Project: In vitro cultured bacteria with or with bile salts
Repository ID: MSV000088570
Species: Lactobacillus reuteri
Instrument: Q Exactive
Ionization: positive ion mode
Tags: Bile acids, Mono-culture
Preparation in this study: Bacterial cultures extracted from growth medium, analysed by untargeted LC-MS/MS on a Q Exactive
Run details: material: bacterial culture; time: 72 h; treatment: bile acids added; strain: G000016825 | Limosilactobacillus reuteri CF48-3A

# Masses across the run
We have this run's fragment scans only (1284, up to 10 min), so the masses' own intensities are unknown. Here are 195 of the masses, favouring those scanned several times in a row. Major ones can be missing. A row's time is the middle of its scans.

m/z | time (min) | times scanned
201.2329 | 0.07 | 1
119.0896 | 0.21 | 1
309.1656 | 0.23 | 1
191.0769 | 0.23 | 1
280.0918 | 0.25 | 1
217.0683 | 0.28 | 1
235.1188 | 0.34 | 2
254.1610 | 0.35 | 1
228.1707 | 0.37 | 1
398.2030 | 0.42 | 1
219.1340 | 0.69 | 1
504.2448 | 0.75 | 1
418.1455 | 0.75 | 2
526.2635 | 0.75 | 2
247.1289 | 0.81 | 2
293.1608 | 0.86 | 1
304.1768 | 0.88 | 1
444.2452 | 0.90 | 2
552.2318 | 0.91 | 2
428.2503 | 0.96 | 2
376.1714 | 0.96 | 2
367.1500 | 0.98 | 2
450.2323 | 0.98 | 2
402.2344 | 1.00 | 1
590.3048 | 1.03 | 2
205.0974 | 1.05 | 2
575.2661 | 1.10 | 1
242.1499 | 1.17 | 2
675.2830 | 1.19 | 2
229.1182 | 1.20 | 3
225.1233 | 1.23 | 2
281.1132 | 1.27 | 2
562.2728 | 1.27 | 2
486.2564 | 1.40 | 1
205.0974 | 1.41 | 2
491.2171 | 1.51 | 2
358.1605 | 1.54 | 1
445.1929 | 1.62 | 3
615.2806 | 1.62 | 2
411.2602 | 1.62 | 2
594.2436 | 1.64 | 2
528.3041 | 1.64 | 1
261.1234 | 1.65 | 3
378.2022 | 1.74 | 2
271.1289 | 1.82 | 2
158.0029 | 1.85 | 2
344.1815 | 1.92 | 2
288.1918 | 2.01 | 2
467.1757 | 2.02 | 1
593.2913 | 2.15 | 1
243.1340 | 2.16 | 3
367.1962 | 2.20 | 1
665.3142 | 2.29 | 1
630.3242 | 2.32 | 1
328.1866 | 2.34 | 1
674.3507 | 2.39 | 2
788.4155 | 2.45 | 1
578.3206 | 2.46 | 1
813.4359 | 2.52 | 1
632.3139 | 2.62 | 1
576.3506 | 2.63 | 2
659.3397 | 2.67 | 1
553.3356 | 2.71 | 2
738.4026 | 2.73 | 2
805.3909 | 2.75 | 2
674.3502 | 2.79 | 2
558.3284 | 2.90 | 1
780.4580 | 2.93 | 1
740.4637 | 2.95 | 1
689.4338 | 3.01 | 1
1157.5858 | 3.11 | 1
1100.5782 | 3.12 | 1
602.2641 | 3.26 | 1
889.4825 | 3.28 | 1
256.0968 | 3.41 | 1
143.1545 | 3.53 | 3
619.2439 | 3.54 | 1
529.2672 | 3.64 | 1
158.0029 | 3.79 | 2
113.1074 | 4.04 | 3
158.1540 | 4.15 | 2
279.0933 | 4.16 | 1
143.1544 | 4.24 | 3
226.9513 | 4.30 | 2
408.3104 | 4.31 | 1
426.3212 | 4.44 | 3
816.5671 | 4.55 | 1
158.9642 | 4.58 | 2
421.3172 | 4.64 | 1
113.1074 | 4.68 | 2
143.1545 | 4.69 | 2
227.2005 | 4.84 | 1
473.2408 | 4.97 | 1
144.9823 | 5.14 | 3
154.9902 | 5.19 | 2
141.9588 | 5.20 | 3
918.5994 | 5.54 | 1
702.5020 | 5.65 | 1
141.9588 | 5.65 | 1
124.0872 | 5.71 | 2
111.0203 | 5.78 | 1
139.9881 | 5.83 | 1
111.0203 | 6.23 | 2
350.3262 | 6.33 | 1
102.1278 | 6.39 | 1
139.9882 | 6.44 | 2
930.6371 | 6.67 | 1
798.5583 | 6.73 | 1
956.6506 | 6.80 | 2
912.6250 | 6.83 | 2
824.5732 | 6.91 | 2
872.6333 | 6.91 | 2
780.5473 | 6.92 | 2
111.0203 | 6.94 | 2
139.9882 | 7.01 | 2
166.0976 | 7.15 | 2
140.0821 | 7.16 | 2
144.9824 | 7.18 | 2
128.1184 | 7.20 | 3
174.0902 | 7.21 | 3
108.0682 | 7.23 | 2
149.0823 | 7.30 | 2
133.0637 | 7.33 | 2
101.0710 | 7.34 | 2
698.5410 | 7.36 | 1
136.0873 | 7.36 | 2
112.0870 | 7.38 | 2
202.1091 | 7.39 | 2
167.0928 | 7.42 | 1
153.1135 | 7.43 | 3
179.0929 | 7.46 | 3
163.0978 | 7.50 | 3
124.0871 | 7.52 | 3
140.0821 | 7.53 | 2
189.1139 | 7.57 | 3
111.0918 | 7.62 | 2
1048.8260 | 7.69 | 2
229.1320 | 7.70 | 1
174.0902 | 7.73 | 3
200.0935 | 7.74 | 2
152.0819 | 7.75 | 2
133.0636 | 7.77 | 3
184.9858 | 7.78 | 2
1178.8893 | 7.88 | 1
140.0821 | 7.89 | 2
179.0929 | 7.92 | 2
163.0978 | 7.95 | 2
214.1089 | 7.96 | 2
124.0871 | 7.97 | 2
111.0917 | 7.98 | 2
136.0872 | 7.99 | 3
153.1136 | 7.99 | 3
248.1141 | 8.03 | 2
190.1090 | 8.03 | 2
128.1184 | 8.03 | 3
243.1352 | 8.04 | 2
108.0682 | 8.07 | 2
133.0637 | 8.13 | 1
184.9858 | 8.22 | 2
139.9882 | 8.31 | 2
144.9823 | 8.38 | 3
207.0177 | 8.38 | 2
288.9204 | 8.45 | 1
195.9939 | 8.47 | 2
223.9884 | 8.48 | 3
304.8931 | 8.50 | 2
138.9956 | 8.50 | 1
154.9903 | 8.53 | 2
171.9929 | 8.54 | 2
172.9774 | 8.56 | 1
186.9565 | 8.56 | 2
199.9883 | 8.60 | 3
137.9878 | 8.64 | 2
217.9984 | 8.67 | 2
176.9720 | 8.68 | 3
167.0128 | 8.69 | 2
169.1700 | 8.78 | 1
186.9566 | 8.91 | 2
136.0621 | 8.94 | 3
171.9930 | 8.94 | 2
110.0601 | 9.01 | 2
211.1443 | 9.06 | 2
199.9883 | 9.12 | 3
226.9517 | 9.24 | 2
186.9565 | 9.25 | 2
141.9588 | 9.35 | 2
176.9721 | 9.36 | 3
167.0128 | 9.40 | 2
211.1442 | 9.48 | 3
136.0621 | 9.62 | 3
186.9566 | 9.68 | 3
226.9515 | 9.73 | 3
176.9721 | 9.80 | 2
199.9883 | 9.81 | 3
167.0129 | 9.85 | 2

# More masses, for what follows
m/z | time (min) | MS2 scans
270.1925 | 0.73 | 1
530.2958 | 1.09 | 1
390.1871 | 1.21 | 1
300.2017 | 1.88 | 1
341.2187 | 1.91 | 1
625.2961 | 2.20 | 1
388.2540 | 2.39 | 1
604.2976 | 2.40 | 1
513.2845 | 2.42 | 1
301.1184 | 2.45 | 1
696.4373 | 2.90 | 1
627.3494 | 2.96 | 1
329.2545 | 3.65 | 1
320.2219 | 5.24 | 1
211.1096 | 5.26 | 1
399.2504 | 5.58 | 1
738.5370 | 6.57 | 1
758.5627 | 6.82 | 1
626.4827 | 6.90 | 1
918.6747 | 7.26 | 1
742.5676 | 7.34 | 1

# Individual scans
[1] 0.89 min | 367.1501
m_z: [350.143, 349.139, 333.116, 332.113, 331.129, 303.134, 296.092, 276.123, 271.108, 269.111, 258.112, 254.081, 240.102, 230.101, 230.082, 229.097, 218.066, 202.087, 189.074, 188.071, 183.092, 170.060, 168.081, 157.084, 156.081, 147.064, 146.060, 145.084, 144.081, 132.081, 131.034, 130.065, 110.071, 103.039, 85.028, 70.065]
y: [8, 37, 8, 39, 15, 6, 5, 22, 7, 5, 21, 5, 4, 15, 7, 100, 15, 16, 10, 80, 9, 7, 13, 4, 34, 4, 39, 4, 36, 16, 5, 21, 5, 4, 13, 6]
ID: Formula C17H22N2O7, ion [M+H]+. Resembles 1-beta-D-Glucopyranosyl-L-tryptophan (NC(Cc1cn(C2OC(CO)C(O)C(O)C2O)c2ccccc12)C(=O)O) but not peak for peak; possibly an isomer. (Nucleoside and nucleotide analogues).
Assigned peaks:
- 85.028 C4H5O2+
- 130.065 C9H8N+
- 132.081 C9H10N+
- 144.081 C10H10N+
- 146.060 C9H8NO+
- 156.081 C11H10N+
- 168.081 C12H10N+ loss of C5H13NO7
- 170.060 C11H8NO+ loss of C6H15NO6
- 183.092 C12H11N2+ loss of C5H12O7
- 188.071 C11H10NO2+ loss of C6H13NO5
- 202.087 C12H12NO2+ loss of C5H11NO5
- 218.066 C8H12NO6+ loss of C9H11NO
- 229.097 C13H13N2O2+ loss of C4H10O5
- 230.082 C13H12NO3+ loss of C4H11NO4
- 240.102 C15H14NO2+
- 258.112 C15H16NO3+ loss of C2H7NO4
- 276.123 C15H18NO4+ loss of C2H5NO3
- 303.134 C16H19N2O4+ loss of CH2O2 + H2O
- 332.113 C17H18NO6+ loss of H2O + NH3

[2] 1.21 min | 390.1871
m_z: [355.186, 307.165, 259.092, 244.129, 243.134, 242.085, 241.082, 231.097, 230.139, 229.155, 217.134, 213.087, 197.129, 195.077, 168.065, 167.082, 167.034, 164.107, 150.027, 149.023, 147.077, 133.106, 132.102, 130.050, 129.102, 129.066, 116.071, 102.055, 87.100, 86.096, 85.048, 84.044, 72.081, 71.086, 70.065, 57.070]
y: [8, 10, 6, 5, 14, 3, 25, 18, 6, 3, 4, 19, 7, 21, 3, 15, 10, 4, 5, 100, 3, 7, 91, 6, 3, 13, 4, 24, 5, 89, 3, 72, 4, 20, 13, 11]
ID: [M+H]+ of C16H27N3O8; a weak lead is Glu-Glu-Leu, CC(C)CC(NC(=O)C(CCC(=O)O)NC(=O)C(N)CCC(=O)O)C(=O)O or something close to it.
Assigned peaks:
- 57.070 C4H9+
- 70.065 C4H8N+
- 71.086 C5H11+
- 72.081 C4H10N+
- 84.044 C4H6NO+
- 86.096 C5H12N+
- 102.055 C4H8NO2+
- 129.066 C5H9N2O2+
- 130.050 C5H8NO3+
- 132.102 C6H14NO2+
- 149.023 C8H5O3+
- 167.034 C8H7O4+
- 167.082 C8H11N2O2+
- 195.077 C9H11N2O3+ loss of C7H17NO5
- 197.129 C10H17N2O2+ loss of C6H11NO6
- 213.087 C9H13N2O4+ loss of C7H15NO4
- 230.139 C11H20NO4+ loss of C5H8N2O4
- 231.097 C9H15N2O5+ loss of C7H13NO3
- 241.082 C10H13N2O5+ loss of C6H15NO3
- 243.134 C11H19N2O4+ loss of C5H9NO4
- 244.129 C10H18N3O4+ loss of C6H10O4
- 259.092 C10H15N2O6+ loss of C6H13NO2
Ranked candidates for C16H27N3O8 [M+H]+:
- Glu-Glu-Leu, CC(C)CC(NC(=O)C(CCC(=O)O)NC(=O)C(N)CCC(=O)O)C(=O)O: 34%
- Glu-Glu-Ile, CCC(C)C(NC(=O)C(CCC(=O)O)NC(=O)C(N)CCC(=O)O)C(=O)O: 10%
- not listed: 56%

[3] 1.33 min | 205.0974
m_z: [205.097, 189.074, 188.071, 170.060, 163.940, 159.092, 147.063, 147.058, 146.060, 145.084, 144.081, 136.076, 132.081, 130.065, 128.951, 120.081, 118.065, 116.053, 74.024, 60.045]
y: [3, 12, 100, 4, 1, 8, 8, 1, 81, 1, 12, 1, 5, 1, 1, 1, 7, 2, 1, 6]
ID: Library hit: Tryptophan; C11H12N2O2; [M+H]+; NC(Cc1c[nH]c2ccccc12)C(=O)O. The spectrum does not separate it from O=C(O)CNCc1c[nH]c2ccccc12. Class: Organoheterocyclic compounds / Indoles and derivatives.
Assigned peaks:
- 74.024 C2H4NO2+ loss of C9H9N
- 118.065 C8H8N+ loss of C3H5NO2
- 130.065 C9H8N+ loss of C2H5NO2
- 132.081 C9H10N+ loss of C2H3NO2
- 144.081 C10H10N+ loss of CH3NO2
- 146.060 C9H8NO+ loss of C2H5NO
- 159.092 C10H11N2+ loss of CH2O2
- 170.060 C11H8NO+ loss of H2O + NH3
- 188.071 C11H10NO2+ loss of NH3
- 205.097 C11H13N2O2+ (precursor)

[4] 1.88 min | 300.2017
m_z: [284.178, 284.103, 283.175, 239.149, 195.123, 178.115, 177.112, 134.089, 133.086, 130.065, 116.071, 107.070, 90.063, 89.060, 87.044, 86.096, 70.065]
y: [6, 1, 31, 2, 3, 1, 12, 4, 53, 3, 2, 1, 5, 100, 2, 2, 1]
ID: Hexaethylene glycol, OCCOCCOCCOCCOCCOCCO; C12H26O7, [M+NH4]+. No standard was run. Class: Organooxygen compounds.
Assigned peaks:
- 89.060 C4H9O2+ (*CCOCCO)
- 133.086 C6H13O3+ (*CCOCCOCCO)
- 283.175 C12H27O7+ loss of NH3
Ranked candidates for C12H26O7 [M+NH4]+:
- Hexaethylene glycol, OCCOCCOCCOCCOCCOCCO: 94%
- not listed: 6%

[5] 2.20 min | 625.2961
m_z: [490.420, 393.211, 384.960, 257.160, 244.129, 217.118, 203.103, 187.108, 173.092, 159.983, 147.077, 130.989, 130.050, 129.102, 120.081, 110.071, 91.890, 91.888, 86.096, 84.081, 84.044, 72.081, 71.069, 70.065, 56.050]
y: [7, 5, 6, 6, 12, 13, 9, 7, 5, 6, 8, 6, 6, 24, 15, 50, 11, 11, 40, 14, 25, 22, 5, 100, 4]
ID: [M+Na]+ of C29H42N6O8; probably CC(C)C(N)C(=O)N1CCCC1C(=O)NC(Cc1ccc(O)cc1)C(=O)N1CCCC1C(=O)NC(CCC(N)=O)C(=O)O or a near isomer. Class: Polypeptides. Another ion of the same compound would help confirm this.
Assigned peaks:
- 56.050 C3H6N+
- 70.065 C4H8N+
- 72.081 C4H10N+
- 84.044 C4H6NO+
- 84.081 C5H10N+
- 86.096 C5H12N+
- 110.071 C5H8N3+
- 120.081 C8H10N+
- 129.102 C6H13N2O+
- 130.050 C5H8NO3+
- 147.077 C5H11N2O3+
- 173.092 C7H13N2O3+
- 187.108 C8H15N2O3+
- 203.103 C8H15N2O4+
- 244.129 C10H18N3O4+
- 257.160 C11H21N4O3+
- 393.211 C17H30N4NaO5+

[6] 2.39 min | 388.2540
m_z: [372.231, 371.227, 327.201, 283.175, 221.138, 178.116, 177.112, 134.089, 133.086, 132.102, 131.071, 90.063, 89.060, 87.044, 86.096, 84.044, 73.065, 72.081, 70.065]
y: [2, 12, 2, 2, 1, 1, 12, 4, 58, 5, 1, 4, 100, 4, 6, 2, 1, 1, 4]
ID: [M+NH4]+ of C16H34O9, probably Octaethylene glycol, OCCOCCOCCOCCOCCOCCOCCOCCO. Class: Organooxygen compounds.
Assigned peaks:
- 89.060 C4H9O2+ (*CCOCCO)
- 133.086 C6H13O3+ (*CCOCCOCCO)
- 177.112 C8H17O4+ (*CCOCCOCCOCCO)
- 371.227 C16H35O9+ loss of NH3
Ranked candidates for C16H34O9 [M+NH4]+:
- Octaethylene glycol, OCCOCCOCCOCCOCCOCCOCCOCCO: 89%
- not listed: 11%

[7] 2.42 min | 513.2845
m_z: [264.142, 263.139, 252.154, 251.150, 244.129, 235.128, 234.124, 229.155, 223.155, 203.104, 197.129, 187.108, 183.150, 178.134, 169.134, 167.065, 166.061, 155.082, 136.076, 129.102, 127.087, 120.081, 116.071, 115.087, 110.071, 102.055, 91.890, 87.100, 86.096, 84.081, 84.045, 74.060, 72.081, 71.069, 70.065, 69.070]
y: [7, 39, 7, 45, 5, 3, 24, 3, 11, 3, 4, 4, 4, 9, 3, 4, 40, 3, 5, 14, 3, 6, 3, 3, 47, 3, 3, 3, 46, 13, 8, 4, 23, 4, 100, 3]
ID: [M+H]+ of C26H36N6O5; a weak lead is Angiotensin I/II (5-8), CCC(C)C(N)C(=O)NC(Cc1cnc[nH]1)C(=O)N1CCCC1C(=O)NC(Cc1ccccc1)C(=O)O or something close to it. Class: Polypeptides.
Assigned peaks:
- 70.065 C4H8N+
- 72.081 C4H10N+
- 84.045 C4H6NO+
- 84.081 C5H10N+
- 86.096 C5H12N+
- 110.071 C5H8N3+
- 120.081 C8H10N+
- 129.102 C6H13N2O+
- 136.076 C8H10NO+
- 166.061 C7H8N3O2+
- 178.134 C10H16N3+
- 183.150 C10H19N2O+
- 223.155 C11H19N4O+
- 234.124 C12H16N3O2+
- 244.129 C10H18N3O4+
- 251.150 C12H19N4O2+
- 263.139 C14H19N2O3+

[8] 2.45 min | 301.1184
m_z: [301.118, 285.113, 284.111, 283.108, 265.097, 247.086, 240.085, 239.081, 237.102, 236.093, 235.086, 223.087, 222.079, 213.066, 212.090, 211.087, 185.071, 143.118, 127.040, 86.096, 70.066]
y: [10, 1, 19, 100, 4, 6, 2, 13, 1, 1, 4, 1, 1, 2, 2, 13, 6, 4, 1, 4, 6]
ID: [M+H]+ of C16H16N2O4; best candidate, uncertain: 3,4,5-trihydroxy-1-(9H-pyrido[3,4-b]indol-1-yl)pentan-1-one, O=C(CC(O)C(O)CO)c1nccc2c1[nH]c1ccccc12. Class: Harmala alkaloids.
Assigned peaks:
- 70.066 C4H8N+
- 185.071 C11H9N2O+ loss of C5H8O3
- 211.087 C13H11N2O+ loss of C3H6O3
- 239.081 C14H11N2O2+ loss of C2H6O2
- 247.086 C16H11N2O+ loss of 3 H2O
- 265.097 C16H13N2O2+ loss of 2 H2O
- 283.108 C16H15N2O3+ loss of H2O
- 301.118 C16H17N2O4+ (precursor)
Ranked candidates for C16H16N2O4 [M+H]+:
- 3,4,5-trihydroxy-1-(9H-pyrido[3,4-b]indol-1-yl)pentan-1-one, O=C(CC(O)C(O)CO)c1nccc2c1[nH]c1ccccc12: 62%
- 3,4,5-trihydroxy-2-(9H-pyrido[3,4-b]indol-1-yl)pentanal, O=CC(c1nccc2c1[nH]c1ccccc12)C(O)C(O)CO: 3%
- not listed: 35%

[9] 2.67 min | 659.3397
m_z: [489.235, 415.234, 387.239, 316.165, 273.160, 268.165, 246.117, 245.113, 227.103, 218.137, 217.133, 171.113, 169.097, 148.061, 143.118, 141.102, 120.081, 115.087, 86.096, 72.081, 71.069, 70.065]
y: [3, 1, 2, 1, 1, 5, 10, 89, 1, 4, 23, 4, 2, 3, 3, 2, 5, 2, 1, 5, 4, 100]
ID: [M+H]+ of C32H46N6O9; probably CC(NC(=O)C(N)C(C)C)C(=O)N1CCCC1C(=O)NC(Cc1ccccc1)C(=O)N1CCCC1C(=O)NC(CCC(=O)O)C(=O)O or a near isomer. Class: Carboxylic acids and derivatives.
Assigned peaks:
- 70.065 C4H8N+
- 72.081 C4H10N+
- 120.081 C8H10N+
- 217.133 C13H17N2O+
- 245.113 C10H17N2O5+
- 268.165 C13H22N3O3+

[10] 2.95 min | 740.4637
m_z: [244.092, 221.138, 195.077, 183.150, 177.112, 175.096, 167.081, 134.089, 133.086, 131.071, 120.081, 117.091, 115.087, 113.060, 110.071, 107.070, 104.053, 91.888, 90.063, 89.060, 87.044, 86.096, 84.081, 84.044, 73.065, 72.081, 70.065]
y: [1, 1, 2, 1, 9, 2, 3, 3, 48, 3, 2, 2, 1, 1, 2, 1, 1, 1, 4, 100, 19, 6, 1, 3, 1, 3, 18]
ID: [M+NH4]+ of C32H66O17, probably HO-PEG16-OH, OCCOCCOCCOCCOCCOCCOCCOCCOCCOCCOCCOCCOCCOCCOCCOCCO. Class: Organooxygen compounds.
Assigned peaks:
- 87.044 C4H7O2+
- 89.060 C4H9O2+ (*CCOCCO)
- 133.086 C6H13O3+ (*CCOCCOCCO)
- 177.112 C8H17O4+ (*CCOCCOCCOCCO)
Ranked candidates for C32H66O17 [M+NH4]+:
- HO-PEG16-OH, OCCOCCOCCOCCOCCOCCOCCOCCOCCOCCOCCOCCOCCOCCOCCOCCO: 82%
- not listed: 18%

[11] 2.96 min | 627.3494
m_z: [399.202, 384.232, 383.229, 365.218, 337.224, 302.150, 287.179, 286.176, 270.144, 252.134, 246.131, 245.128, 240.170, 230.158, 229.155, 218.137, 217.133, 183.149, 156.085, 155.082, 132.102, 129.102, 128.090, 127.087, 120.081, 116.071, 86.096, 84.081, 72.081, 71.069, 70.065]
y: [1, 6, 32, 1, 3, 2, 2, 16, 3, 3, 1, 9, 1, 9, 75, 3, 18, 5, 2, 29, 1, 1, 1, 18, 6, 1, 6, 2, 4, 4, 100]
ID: [M+H]+ of C32H46N6O7; probably Isoleucine, L-prolyl-phenylalanyl-prolylglycyl-prolyl-, CCC(C)C(NC(=O)C1CCCN1C(=O)CNC(=O)C1CCCN1C(=O)C(Cc1ccccc1)NC(=O)C1CCCN1)C(=O)O or a near isomer. Class: Polypeptides.
Assigned peaks:
- 70.065 C4H8N+
- 72.081 C4H10N+
- 86.096 C5H12N+
- 120.081 C8H10N+
- 127.087 C6H11N2O+
- 155.082 C7H11N2O2+
- 183.149 C10H19N2O+
- 217.133 C13H17N2O+
- 229.155 C11H21N2O3+
- 245.128 C14H17N2O2+
- 286.176 C13H24N3O4+
- 383.229 C18H31N4O5+

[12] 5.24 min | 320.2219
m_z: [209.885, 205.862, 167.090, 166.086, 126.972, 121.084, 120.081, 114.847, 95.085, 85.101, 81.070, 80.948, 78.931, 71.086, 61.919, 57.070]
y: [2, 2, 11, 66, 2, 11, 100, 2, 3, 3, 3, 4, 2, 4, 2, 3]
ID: Putatively Phe-C10:0 (C19H29NO3, [M+H]+): CCCCCCCCCC(=O)NC(Cc1ccccc1)C(=O)O.
Assigned peaks:
- 57.070 C4H9+ (*CCCC)
- 71.086 C5H11+ (*CCCCC)
- 81.070 C6H9+
- 85.101 C6H13+
- 95.085 C7H11+
- 120.081 C8H10N+ phenylalanine immonium
- 166.086 C9H12NO2+ (*NC(Cc1ccccc1)C(=O)O)

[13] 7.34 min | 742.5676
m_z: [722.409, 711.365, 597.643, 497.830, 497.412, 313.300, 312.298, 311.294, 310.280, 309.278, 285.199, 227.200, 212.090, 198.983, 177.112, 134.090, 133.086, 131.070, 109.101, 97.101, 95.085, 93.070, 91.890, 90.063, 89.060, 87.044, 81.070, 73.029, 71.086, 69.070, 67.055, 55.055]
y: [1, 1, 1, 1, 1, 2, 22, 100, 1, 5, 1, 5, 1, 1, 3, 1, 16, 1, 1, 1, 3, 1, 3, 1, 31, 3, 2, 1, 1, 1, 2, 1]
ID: [M+NH4]+ of C38H76O12; a weak lead is CCCCCCCCCCCCCCCCCC(=O)OCCOCCOCCOCCOCCOCCOCCOCCOCCOCCO or something close to it. Class: Fatty Acyls.
Assigned peaks:
- 89.060 C4H9O2+
- 133.086 C6H13O3+
- 227.200 C14H27O2+
- 309.278 C20H37O2+
- 311.294 C20H39O2+

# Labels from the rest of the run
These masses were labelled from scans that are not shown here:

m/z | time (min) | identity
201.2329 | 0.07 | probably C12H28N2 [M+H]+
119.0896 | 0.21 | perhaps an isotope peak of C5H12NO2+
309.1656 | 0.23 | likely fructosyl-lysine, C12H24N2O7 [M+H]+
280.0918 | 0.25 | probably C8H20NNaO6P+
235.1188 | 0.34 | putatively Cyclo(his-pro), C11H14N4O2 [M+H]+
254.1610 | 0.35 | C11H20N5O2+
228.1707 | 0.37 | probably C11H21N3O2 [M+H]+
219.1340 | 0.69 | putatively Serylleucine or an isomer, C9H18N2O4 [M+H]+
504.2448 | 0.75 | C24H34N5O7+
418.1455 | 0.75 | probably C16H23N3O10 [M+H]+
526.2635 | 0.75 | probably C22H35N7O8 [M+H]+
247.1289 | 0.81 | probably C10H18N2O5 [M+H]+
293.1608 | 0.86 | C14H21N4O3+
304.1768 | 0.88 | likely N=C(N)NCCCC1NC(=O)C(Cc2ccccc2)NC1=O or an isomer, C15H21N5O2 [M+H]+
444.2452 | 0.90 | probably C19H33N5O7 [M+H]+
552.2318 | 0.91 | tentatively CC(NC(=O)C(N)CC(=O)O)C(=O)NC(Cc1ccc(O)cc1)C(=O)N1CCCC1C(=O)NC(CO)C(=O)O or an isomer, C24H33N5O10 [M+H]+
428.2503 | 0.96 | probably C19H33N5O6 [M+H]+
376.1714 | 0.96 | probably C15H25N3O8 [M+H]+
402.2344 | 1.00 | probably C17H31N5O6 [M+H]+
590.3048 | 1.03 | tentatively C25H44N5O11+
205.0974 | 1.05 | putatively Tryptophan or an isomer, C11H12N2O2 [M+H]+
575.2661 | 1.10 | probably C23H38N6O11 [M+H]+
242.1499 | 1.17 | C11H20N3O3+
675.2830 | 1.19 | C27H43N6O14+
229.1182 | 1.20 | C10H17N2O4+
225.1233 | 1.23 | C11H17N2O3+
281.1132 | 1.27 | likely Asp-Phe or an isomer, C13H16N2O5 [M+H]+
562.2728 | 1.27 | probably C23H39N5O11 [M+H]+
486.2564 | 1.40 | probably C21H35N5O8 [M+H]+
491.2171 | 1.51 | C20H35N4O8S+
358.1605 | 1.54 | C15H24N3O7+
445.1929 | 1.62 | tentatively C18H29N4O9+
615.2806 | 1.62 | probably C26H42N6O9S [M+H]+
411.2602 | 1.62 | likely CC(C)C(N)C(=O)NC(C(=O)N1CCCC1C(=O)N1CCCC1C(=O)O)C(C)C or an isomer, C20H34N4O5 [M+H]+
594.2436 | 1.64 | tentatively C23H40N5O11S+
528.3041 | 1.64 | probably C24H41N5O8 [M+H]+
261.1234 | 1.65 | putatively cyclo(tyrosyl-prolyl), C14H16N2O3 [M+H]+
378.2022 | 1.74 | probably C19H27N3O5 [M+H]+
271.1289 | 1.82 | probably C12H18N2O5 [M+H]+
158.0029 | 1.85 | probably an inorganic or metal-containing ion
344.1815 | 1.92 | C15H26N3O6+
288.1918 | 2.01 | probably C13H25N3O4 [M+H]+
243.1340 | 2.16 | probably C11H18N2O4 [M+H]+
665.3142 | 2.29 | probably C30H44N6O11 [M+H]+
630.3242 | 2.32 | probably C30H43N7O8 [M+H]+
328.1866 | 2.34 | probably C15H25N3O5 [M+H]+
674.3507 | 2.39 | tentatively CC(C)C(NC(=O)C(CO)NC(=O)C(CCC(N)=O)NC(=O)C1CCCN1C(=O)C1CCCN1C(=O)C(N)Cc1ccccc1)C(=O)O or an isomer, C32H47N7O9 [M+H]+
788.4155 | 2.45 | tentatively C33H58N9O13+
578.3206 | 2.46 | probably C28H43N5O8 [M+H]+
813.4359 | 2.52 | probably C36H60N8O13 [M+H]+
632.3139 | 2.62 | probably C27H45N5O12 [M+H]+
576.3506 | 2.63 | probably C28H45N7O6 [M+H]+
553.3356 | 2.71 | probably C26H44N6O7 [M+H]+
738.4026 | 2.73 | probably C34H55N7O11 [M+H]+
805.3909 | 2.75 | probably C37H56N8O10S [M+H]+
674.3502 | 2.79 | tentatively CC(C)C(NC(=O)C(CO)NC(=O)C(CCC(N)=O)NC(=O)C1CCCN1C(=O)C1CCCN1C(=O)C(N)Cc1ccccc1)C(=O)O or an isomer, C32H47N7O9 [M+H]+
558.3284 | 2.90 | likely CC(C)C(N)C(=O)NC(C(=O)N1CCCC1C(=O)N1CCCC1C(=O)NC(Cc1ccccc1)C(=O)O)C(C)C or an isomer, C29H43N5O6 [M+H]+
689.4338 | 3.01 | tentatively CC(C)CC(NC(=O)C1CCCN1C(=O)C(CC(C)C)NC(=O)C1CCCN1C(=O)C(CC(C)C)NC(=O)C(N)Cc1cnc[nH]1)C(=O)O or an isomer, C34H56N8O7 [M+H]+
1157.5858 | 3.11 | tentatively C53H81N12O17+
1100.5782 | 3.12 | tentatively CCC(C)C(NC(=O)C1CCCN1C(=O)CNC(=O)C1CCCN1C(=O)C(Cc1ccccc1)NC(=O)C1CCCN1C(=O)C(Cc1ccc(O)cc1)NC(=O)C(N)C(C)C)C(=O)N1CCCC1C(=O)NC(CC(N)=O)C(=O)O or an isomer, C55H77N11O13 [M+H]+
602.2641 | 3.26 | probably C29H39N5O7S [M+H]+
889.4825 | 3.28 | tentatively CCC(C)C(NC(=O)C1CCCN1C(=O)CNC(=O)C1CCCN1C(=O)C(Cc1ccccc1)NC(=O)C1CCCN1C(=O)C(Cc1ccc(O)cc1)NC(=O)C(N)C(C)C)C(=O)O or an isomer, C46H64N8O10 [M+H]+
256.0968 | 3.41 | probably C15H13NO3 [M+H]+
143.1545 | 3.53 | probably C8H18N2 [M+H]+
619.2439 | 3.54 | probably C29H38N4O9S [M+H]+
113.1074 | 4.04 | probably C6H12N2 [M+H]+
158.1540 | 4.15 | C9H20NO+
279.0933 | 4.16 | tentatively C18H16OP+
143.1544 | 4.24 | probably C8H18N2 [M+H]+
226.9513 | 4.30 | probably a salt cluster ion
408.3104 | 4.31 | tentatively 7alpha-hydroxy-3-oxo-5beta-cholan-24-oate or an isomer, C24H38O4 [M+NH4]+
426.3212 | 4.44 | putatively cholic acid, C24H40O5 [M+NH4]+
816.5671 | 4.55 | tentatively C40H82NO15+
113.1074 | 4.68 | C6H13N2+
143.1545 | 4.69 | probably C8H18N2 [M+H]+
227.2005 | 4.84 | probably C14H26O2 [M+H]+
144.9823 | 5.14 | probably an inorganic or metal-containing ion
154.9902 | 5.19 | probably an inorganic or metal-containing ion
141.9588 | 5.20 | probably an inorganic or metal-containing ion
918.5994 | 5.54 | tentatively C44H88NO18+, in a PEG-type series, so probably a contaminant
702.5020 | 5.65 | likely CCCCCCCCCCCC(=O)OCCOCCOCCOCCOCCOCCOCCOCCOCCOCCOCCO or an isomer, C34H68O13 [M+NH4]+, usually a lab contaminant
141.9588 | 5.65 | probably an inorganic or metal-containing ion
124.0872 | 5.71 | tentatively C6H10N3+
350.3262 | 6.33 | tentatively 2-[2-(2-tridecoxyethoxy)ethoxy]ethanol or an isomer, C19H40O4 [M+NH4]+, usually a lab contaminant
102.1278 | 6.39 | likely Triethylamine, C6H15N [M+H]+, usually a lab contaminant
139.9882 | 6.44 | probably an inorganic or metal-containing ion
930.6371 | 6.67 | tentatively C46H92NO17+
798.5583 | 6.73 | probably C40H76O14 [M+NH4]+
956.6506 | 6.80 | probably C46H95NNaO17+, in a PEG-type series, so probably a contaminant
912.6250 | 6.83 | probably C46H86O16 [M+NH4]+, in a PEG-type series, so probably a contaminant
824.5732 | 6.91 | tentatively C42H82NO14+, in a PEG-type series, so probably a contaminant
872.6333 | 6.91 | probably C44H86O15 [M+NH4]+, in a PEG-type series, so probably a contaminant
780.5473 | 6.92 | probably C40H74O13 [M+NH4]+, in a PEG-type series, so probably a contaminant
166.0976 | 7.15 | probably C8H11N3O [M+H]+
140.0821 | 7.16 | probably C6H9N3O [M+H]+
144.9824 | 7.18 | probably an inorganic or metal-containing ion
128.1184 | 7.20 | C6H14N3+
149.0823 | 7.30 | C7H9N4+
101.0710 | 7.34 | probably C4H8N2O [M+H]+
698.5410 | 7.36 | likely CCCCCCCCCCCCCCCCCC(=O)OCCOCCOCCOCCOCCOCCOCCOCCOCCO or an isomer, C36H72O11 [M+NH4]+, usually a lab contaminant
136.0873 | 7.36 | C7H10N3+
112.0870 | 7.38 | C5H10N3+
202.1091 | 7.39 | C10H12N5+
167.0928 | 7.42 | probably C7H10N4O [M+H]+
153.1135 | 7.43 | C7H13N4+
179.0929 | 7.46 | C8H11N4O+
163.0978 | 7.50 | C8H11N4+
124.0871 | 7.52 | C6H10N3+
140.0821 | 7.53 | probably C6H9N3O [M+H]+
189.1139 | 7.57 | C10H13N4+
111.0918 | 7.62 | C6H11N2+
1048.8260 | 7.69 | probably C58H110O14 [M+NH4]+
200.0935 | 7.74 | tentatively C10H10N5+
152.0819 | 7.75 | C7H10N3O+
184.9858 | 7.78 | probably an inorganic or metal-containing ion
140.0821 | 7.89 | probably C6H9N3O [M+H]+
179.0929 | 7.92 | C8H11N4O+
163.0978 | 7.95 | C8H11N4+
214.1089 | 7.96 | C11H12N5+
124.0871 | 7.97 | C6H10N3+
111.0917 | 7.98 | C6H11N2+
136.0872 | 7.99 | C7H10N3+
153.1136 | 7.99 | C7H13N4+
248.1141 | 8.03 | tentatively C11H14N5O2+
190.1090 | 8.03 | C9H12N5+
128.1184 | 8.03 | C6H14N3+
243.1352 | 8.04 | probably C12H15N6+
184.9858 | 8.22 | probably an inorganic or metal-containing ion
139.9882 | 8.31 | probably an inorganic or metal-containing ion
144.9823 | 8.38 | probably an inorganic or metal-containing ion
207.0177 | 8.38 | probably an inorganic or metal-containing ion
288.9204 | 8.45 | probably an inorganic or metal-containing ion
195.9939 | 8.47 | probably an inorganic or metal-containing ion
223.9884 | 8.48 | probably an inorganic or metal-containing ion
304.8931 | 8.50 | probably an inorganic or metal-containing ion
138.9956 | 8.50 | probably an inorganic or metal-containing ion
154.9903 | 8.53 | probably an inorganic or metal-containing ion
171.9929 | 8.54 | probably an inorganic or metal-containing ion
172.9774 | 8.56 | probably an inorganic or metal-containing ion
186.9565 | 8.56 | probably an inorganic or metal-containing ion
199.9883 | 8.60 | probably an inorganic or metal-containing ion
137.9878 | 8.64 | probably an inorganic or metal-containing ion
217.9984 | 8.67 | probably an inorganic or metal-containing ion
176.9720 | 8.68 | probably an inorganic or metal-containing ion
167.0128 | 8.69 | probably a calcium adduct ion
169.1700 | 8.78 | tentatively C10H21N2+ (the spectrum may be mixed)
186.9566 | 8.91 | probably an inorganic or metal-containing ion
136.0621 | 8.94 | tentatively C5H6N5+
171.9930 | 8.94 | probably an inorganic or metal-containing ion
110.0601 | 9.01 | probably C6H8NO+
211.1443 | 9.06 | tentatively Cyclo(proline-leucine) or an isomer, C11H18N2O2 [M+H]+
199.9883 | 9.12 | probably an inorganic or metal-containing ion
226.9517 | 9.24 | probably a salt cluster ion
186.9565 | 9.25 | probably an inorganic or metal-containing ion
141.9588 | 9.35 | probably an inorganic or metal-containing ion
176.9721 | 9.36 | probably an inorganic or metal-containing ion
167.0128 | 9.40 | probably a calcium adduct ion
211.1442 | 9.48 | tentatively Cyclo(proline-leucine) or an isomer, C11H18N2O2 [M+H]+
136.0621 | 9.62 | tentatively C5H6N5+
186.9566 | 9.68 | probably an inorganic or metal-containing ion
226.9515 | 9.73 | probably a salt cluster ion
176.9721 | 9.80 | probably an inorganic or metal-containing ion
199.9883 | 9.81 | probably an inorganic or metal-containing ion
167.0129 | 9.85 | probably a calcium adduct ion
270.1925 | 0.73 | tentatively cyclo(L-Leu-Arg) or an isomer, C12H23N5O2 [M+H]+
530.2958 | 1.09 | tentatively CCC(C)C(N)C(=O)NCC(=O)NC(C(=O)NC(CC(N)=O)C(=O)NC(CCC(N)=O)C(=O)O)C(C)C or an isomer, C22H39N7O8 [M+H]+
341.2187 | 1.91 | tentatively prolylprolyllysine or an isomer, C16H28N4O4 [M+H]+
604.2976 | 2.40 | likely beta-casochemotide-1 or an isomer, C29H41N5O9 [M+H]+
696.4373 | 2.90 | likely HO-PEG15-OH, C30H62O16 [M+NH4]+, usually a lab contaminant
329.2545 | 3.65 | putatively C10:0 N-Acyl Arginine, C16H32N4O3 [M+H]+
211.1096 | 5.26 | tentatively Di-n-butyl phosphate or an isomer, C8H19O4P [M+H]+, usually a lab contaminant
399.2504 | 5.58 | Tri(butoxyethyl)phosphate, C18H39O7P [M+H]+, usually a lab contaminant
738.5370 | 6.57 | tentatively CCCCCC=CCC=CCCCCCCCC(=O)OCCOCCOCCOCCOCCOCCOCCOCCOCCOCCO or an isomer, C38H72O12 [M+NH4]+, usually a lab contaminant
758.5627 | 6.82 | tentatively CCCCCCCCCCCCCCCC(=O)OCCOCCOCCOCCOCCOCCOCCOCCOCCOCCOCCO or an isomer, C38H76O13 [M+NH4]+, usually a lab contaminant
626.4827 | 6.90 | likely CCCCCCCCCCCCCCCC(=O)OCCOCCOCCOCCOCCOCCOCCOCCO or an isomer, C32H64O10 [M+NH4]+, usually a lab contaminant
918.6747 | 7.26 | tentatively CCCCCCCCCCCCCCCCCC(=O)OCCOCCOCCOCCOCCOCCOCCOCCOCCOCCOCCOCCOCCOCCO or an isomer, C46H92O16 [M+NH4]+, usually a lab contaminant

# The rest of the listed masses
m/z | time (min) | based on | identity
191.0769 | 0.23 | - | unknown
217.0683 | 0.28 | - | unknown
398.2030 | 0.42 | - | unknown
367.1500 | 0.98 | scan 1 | tentatively 1-beta-D-Glucopyranosyl-L-tryptophan or an isomer, C17H22N2O7 [M+H]+
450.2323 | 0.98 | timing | probably [M+Na]+ of the molecule that gives 428.2503 (C19H33N5O6)
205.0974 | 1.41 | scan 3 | putatively Tryptophan or an isomer, C11H12N2O2 [M+H]+
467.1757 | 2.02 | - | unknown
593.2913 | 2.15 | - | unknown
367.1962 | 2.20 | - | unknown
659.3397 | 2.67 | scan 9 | likely CC(NC(=O)C(N)C(C)C)C(=O)N1CCCC1C(=O)NC(Cc1ccccc1)C(=O)N1CCCC1C(=O)NC(CCC(=O)O)C(=O)O or an isomer, C32H46N6O9 [M+H]+
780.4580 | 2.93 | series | probably a PEG-type polymer or detergent, one of a series with steps of C2H4O
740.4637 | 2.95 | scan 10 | likely HO-PEG16-OH, C32H66O17 [M+NH4]+, usually a lab contaminant
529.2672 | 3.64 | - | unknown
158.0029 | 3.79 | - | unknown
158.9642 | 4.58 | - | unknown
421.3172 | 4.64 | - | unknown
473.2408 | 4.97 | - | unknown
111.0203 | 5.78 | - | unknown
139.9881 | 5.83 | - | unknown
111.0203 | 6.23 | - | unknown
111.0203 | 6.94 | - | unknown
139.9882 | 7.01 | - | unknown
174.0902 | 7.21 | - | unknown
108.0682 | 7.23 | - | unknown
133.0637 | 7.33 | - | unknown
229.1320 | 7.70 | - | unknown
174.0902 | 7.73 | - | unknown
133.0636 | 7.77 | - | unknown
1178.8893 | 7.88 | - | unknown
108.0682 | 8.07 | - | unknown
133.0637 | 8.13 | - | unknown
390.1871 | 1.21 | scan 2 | tentatively Glu-Glu-Leu or an isomer, C16H27N3O8 [M+H]+
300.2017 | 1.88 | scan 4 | Hexaethylene glycol, C12H26O7 [M+NH4]+, usually a lab contaminant
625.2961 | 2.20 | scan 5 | likely CC(C)C(N)C(=O)N1CCCC1C(=O)NC(Cc1ccc(O)cc1)C(=O)N1CCCC1C(=O)NC(CCC(N)=O)C(=O)O or an isomer, C29H42N6O8 [M+Na]+
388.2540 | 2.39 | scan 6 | likely Octaethylene glycol, C16H34O9 [M+NH4]+, usually a lab contaminant
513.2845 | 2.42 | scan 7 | tentatively Angiotensin I/II (5-8) or an isomer, C26H36N6O5 [M+H]+
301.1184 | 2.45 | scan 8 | tentatively 3,4,5-trihydroxy-1-(9H-pyrido[3,4-b]indol-1-yl)pentan-1-one, C16H16N2O4 [M+H]+
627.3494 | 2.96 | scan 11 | likely Isoleucine, L-prolyl-phenylalanyl-prolylglycyl-prolyl- or an isomer, C32H46N6O7 [M+H]+
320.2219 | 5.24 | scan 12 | putatively Phe-C10:0, C19H29NO3 [M+H]+
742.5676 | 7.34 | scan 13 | tentatively CCCCCCCCCCCCCCCCCC(=O)OCCOCCOCCOCCOCCOCCOCCOCCOCCOCCO or an isomer, C38H76O12 [M+NH4]+, usually a lab contaminant

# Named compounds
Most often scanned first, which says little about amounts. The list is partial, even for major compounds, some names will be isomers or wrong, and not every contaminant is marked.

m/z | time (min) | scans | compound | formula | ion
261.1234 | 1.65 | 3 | putatively cyclo(tyrosyl-prolyl) | C14H16N2O3 | [M+H]+
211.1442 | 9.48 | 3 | tentatively Cyclo(proline-leucine) or an isomer | C11H18N2O2 | [M+H]+
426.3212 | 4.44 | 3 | putatively cholic acid | C24H40O5 | [M+NH4]+
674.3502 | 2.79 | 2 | tentatively CC(C)C(NC(=O)C(CO)NC(=O)C(CCC(N)=O)NC(=O)C1CCCN1C(=O)C1CCCN1C(=O)C(N)Cc1ccccc1)C(=O)O or an isomer | C32H47N7O9 | [M+H]+
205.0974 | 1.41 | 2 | putatively Tryptophan or an isomer | C11H12N2O2 | [M+H]+
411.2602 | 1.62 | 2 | likely CC(C)C(N)C(=O)NC(C(=O)N1CCCC1C(=O)N1CCCC1C(=O)O)C(C)C or an isomer | C20H34N4O5 | [M+H]+
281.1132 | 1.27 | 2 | likely Asp-Phe or an isomer | C13H16N2O5 | [M+H]+
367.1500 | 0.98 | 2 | tentatively 1-beta-D-Glucopyranosyl-L-tryptophan or an isomer | C17H22N2O7 | [M+H]+
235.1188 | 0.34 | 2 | putatively Cyclo(his-pro) | C11H14N4O2 | [M+H]+
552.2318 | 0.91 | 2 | tentatively CC(NC(=O)C(N)CC(=O)O)C(=O)NC(Cc1ccc(O)cc1)C(=O)N1CCCC1C(=O)NC(CO)C(=O)O or an isomer | C24H33N5O10 | [M+H]+
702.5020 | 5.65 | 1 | likely CCCCCCCCCCCC(=O)OCCOCCOCCOCCOCCOCCOCCOCCOCCOCCOCCO or an isomer, usually a lab contaminant | C34H68O13 | [M+NH4]+
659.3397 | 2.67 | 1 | likely CC(NC(=O)C(N)C(C)C)C(=O)N1CCCC1C(=O)NC(Cc1ccccc1)C(=O)N1CCCC1C(=O)NC(CCC(=O)O)C(=O)O or an isomer | C32H46N6O9 | [M+H]+
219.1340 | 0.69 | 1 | putatively Serylleucine or an isomer | C9H18N2O4 | [M+H]+
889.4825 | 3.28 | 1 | tentatively CCC(C)C(NC(=O)C1CCCN1C(=O)CNC(=O)C1CCCN1C(=O)C(Cc1ccccc1)NC(=O)C1CCCN1C(=O)C(Cc1ccc(O)cc1)NC(=O)C(N)C(C)C)C(=O)O or an isomer | C46H64N8O10 | [M+H]+
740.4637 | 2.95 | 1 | likely HO-PEG16-OH, usually a lab contaminant | C32H66O17 | [M+NH4]+
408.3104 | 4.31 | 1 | tentatively 7alpha-hydroxy-3-oxo-5beta-cholan-24-oate or an isomer | C24H38O4 | [M+NH4]+
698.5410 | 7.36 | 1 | likely CCCCCCCCCCCCCCCCCC(=O)OCCOCCOCCOCCOCCOCCOCCOCCOCCO or an isomer, usually a lab contaminant | C36H72O11 | [M+NH4]+
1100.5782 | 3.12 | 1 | tentatively CCC(C)C(NC(=O)C1CCCN1C(=O)CNC(=O)C1CCCN1C(=O)C(Cc1ccccc1)NC(=O)C1CCCN1C(=O)C(Cc1ccc(O)cc1)NC(=O)C(N)C(C)C)C(=O)N1CCCC1C(=O)NC(CC(N)=O)C(=O)O or an isomer | C55H77N11O13 | [M+H]+
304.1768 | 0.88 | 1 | likely N=C(N)NCCCC1NC(=O)C(Cc2ccccc2)NC1=O or an isomer | C15H21N5O2 | [M+H]+
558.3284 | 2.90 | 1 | likely CC(C)C(N)C(=O)NC(C(=O)N1CCCC1C(=O)N1CCCC1C(=O)NC(Cc1ccccc1)C(=O)O)C(C)C or an isomer | C29H43N5O6 | [M+H]+
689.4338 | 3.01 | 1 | tentatively CC(C)CC(NC(=O)C1CCCN1C(=O)C(CC(C)C)NC(=O)C1CCCN1C(=O)C(CC(C)C)NC(=O)C(N)Cc1cnc[nH]1)C(=O)O or an isomer | C34H56N8O7 | [M+H]+
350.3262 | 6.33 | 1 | tentatively 2-[2-(2-tridecoxyethoxy)ethoxy]ethanol or an isomer, usually a lab contaminant | C19H40O4 | [M+NH4]+
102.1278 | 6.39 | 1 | likely Triethylamine, usually a lab contaminant | C6H15N | [M+H]+
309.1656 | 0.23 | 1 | likely fructosyl-lysine | C12H24N2O7 | [M+H]+
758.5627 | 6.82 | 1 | tentatively CCCCCCCCCCCCCCCC(=O)OCCOCCOCCOCCOCCOCCOCCOCCOCCOCCOCCO or an isomer, usually a lab contaminant | C38H76O13 | [M+NH4]+
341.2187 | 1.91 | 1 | tentatively prolylprolyllysine or an isomer | C16H28N4O4 | [M+H]+
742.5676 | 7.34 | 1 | tentatively CCCCCCCCCCCCCCCCCC(=O)OCCOCCOCCOCCOCCOCCOCCOCCOCCOCCO or an isomer, usually a lab contaminant | C38H76O12 | [M+NH4]+
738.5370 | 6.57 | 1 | tentatively CCCCCC=CCC=CCCCCCCCC(=O)OCCOCCOCCOCCOCCOCCOCCOCCOCCOCCO or an isomer, usually a lab contaminant | C38H72O12 | [M+NH4]+
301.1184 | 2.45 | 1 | tentatively 3,4,5-trihydroxy-1-(9H-pyrido[3,4-b]indol-1-yl)pentan-1-one | C16H16N2O4 | [M+H]+
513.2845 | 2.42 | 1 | tentatively Angiotensin I/II (5-8) or an isomer | C26H36N6O5 | [M+H]+
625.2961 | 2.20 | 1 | likely CC(C)C(N)C(=O)N1CCCC1C(=O)NC(Cc1ccc(O)cc1)C(=O)N1CCCC1C(=O)NC(CCC(N)=O)C(=O)O or an isomer | C29H42N6O8 | [M+Na]+
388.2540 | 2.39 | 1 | likely Octaethylene glycol, usually a lab contaminant | C16H34O9 | [M+NH4]+
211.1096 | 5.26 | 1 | tentatively Di-n-butyl phosphate or an isomer, usually a lab contaminant | C8H19O4P | [M+H]+
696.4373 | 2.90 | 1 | likely HO-PEG15-OH, usually a lab contaminant | C30H62O16 | [M+NH4]+
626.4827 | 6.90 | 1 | likely CCCCCCCCCCCCCCCC(=O)OCCOCCOCCOCCOCCOCCOCCOCCO or an isomer, usually a lab contaminant | C32H64O10 | [M+NH4]+
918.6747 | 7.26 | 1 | tentatively CCCCCCCCCCCCCCCCCC(=O)OCCOCCOCCOCCOCCOCCOCCOCCOCCOCCOCCOCCOCCOCCO or an isomer, usually a lab contaminant | C46H92O16 | [M+NH4]+
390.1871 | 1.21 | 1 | tentatively Glu-Glu-Leu or an isomer | C16H27N3O8 | [M+H]+
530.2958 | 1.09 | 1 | tentatively CCC(C)C(N)C(=O)NCC(=O)NC(C(=O)NC(CC(N)=O)C(=O)NC(CCC(N)=O)C(=O)O)C(C)C or an isomer | C22H39N7O8 | [M+H]+
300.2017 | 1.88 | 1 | Hexaethylene glycol, usually a lab contaminant | C12H26O7 | [M+NH4]+
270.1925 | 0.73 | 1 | tentatively cyclo(L-Leu-Arg) or an isomer | C12H23N5O2 | [M+H]+
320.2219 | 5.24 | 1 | putatively Phe-C10:0 | C19H29NO3 | [M+H]+
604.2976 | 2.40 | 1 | likely beta-casochemotide-1 or an isomer | C29H41N5O9 | [M+H]+
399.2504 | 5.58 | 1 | Tri(butoxyethyl)phosphate, usually a lab contaminant | C18H39O7P | [M+H]+
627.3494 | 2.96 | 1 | likely Isoleucine, L-prolyl-phenylalanyl-prolylglycyl-prolyl- or an isomer | C32H46N6O7 | [M+H]+
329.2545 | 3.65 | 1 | putatively C10:0 N-Acyl Arginine | C16H32N4O3 | [M+H]+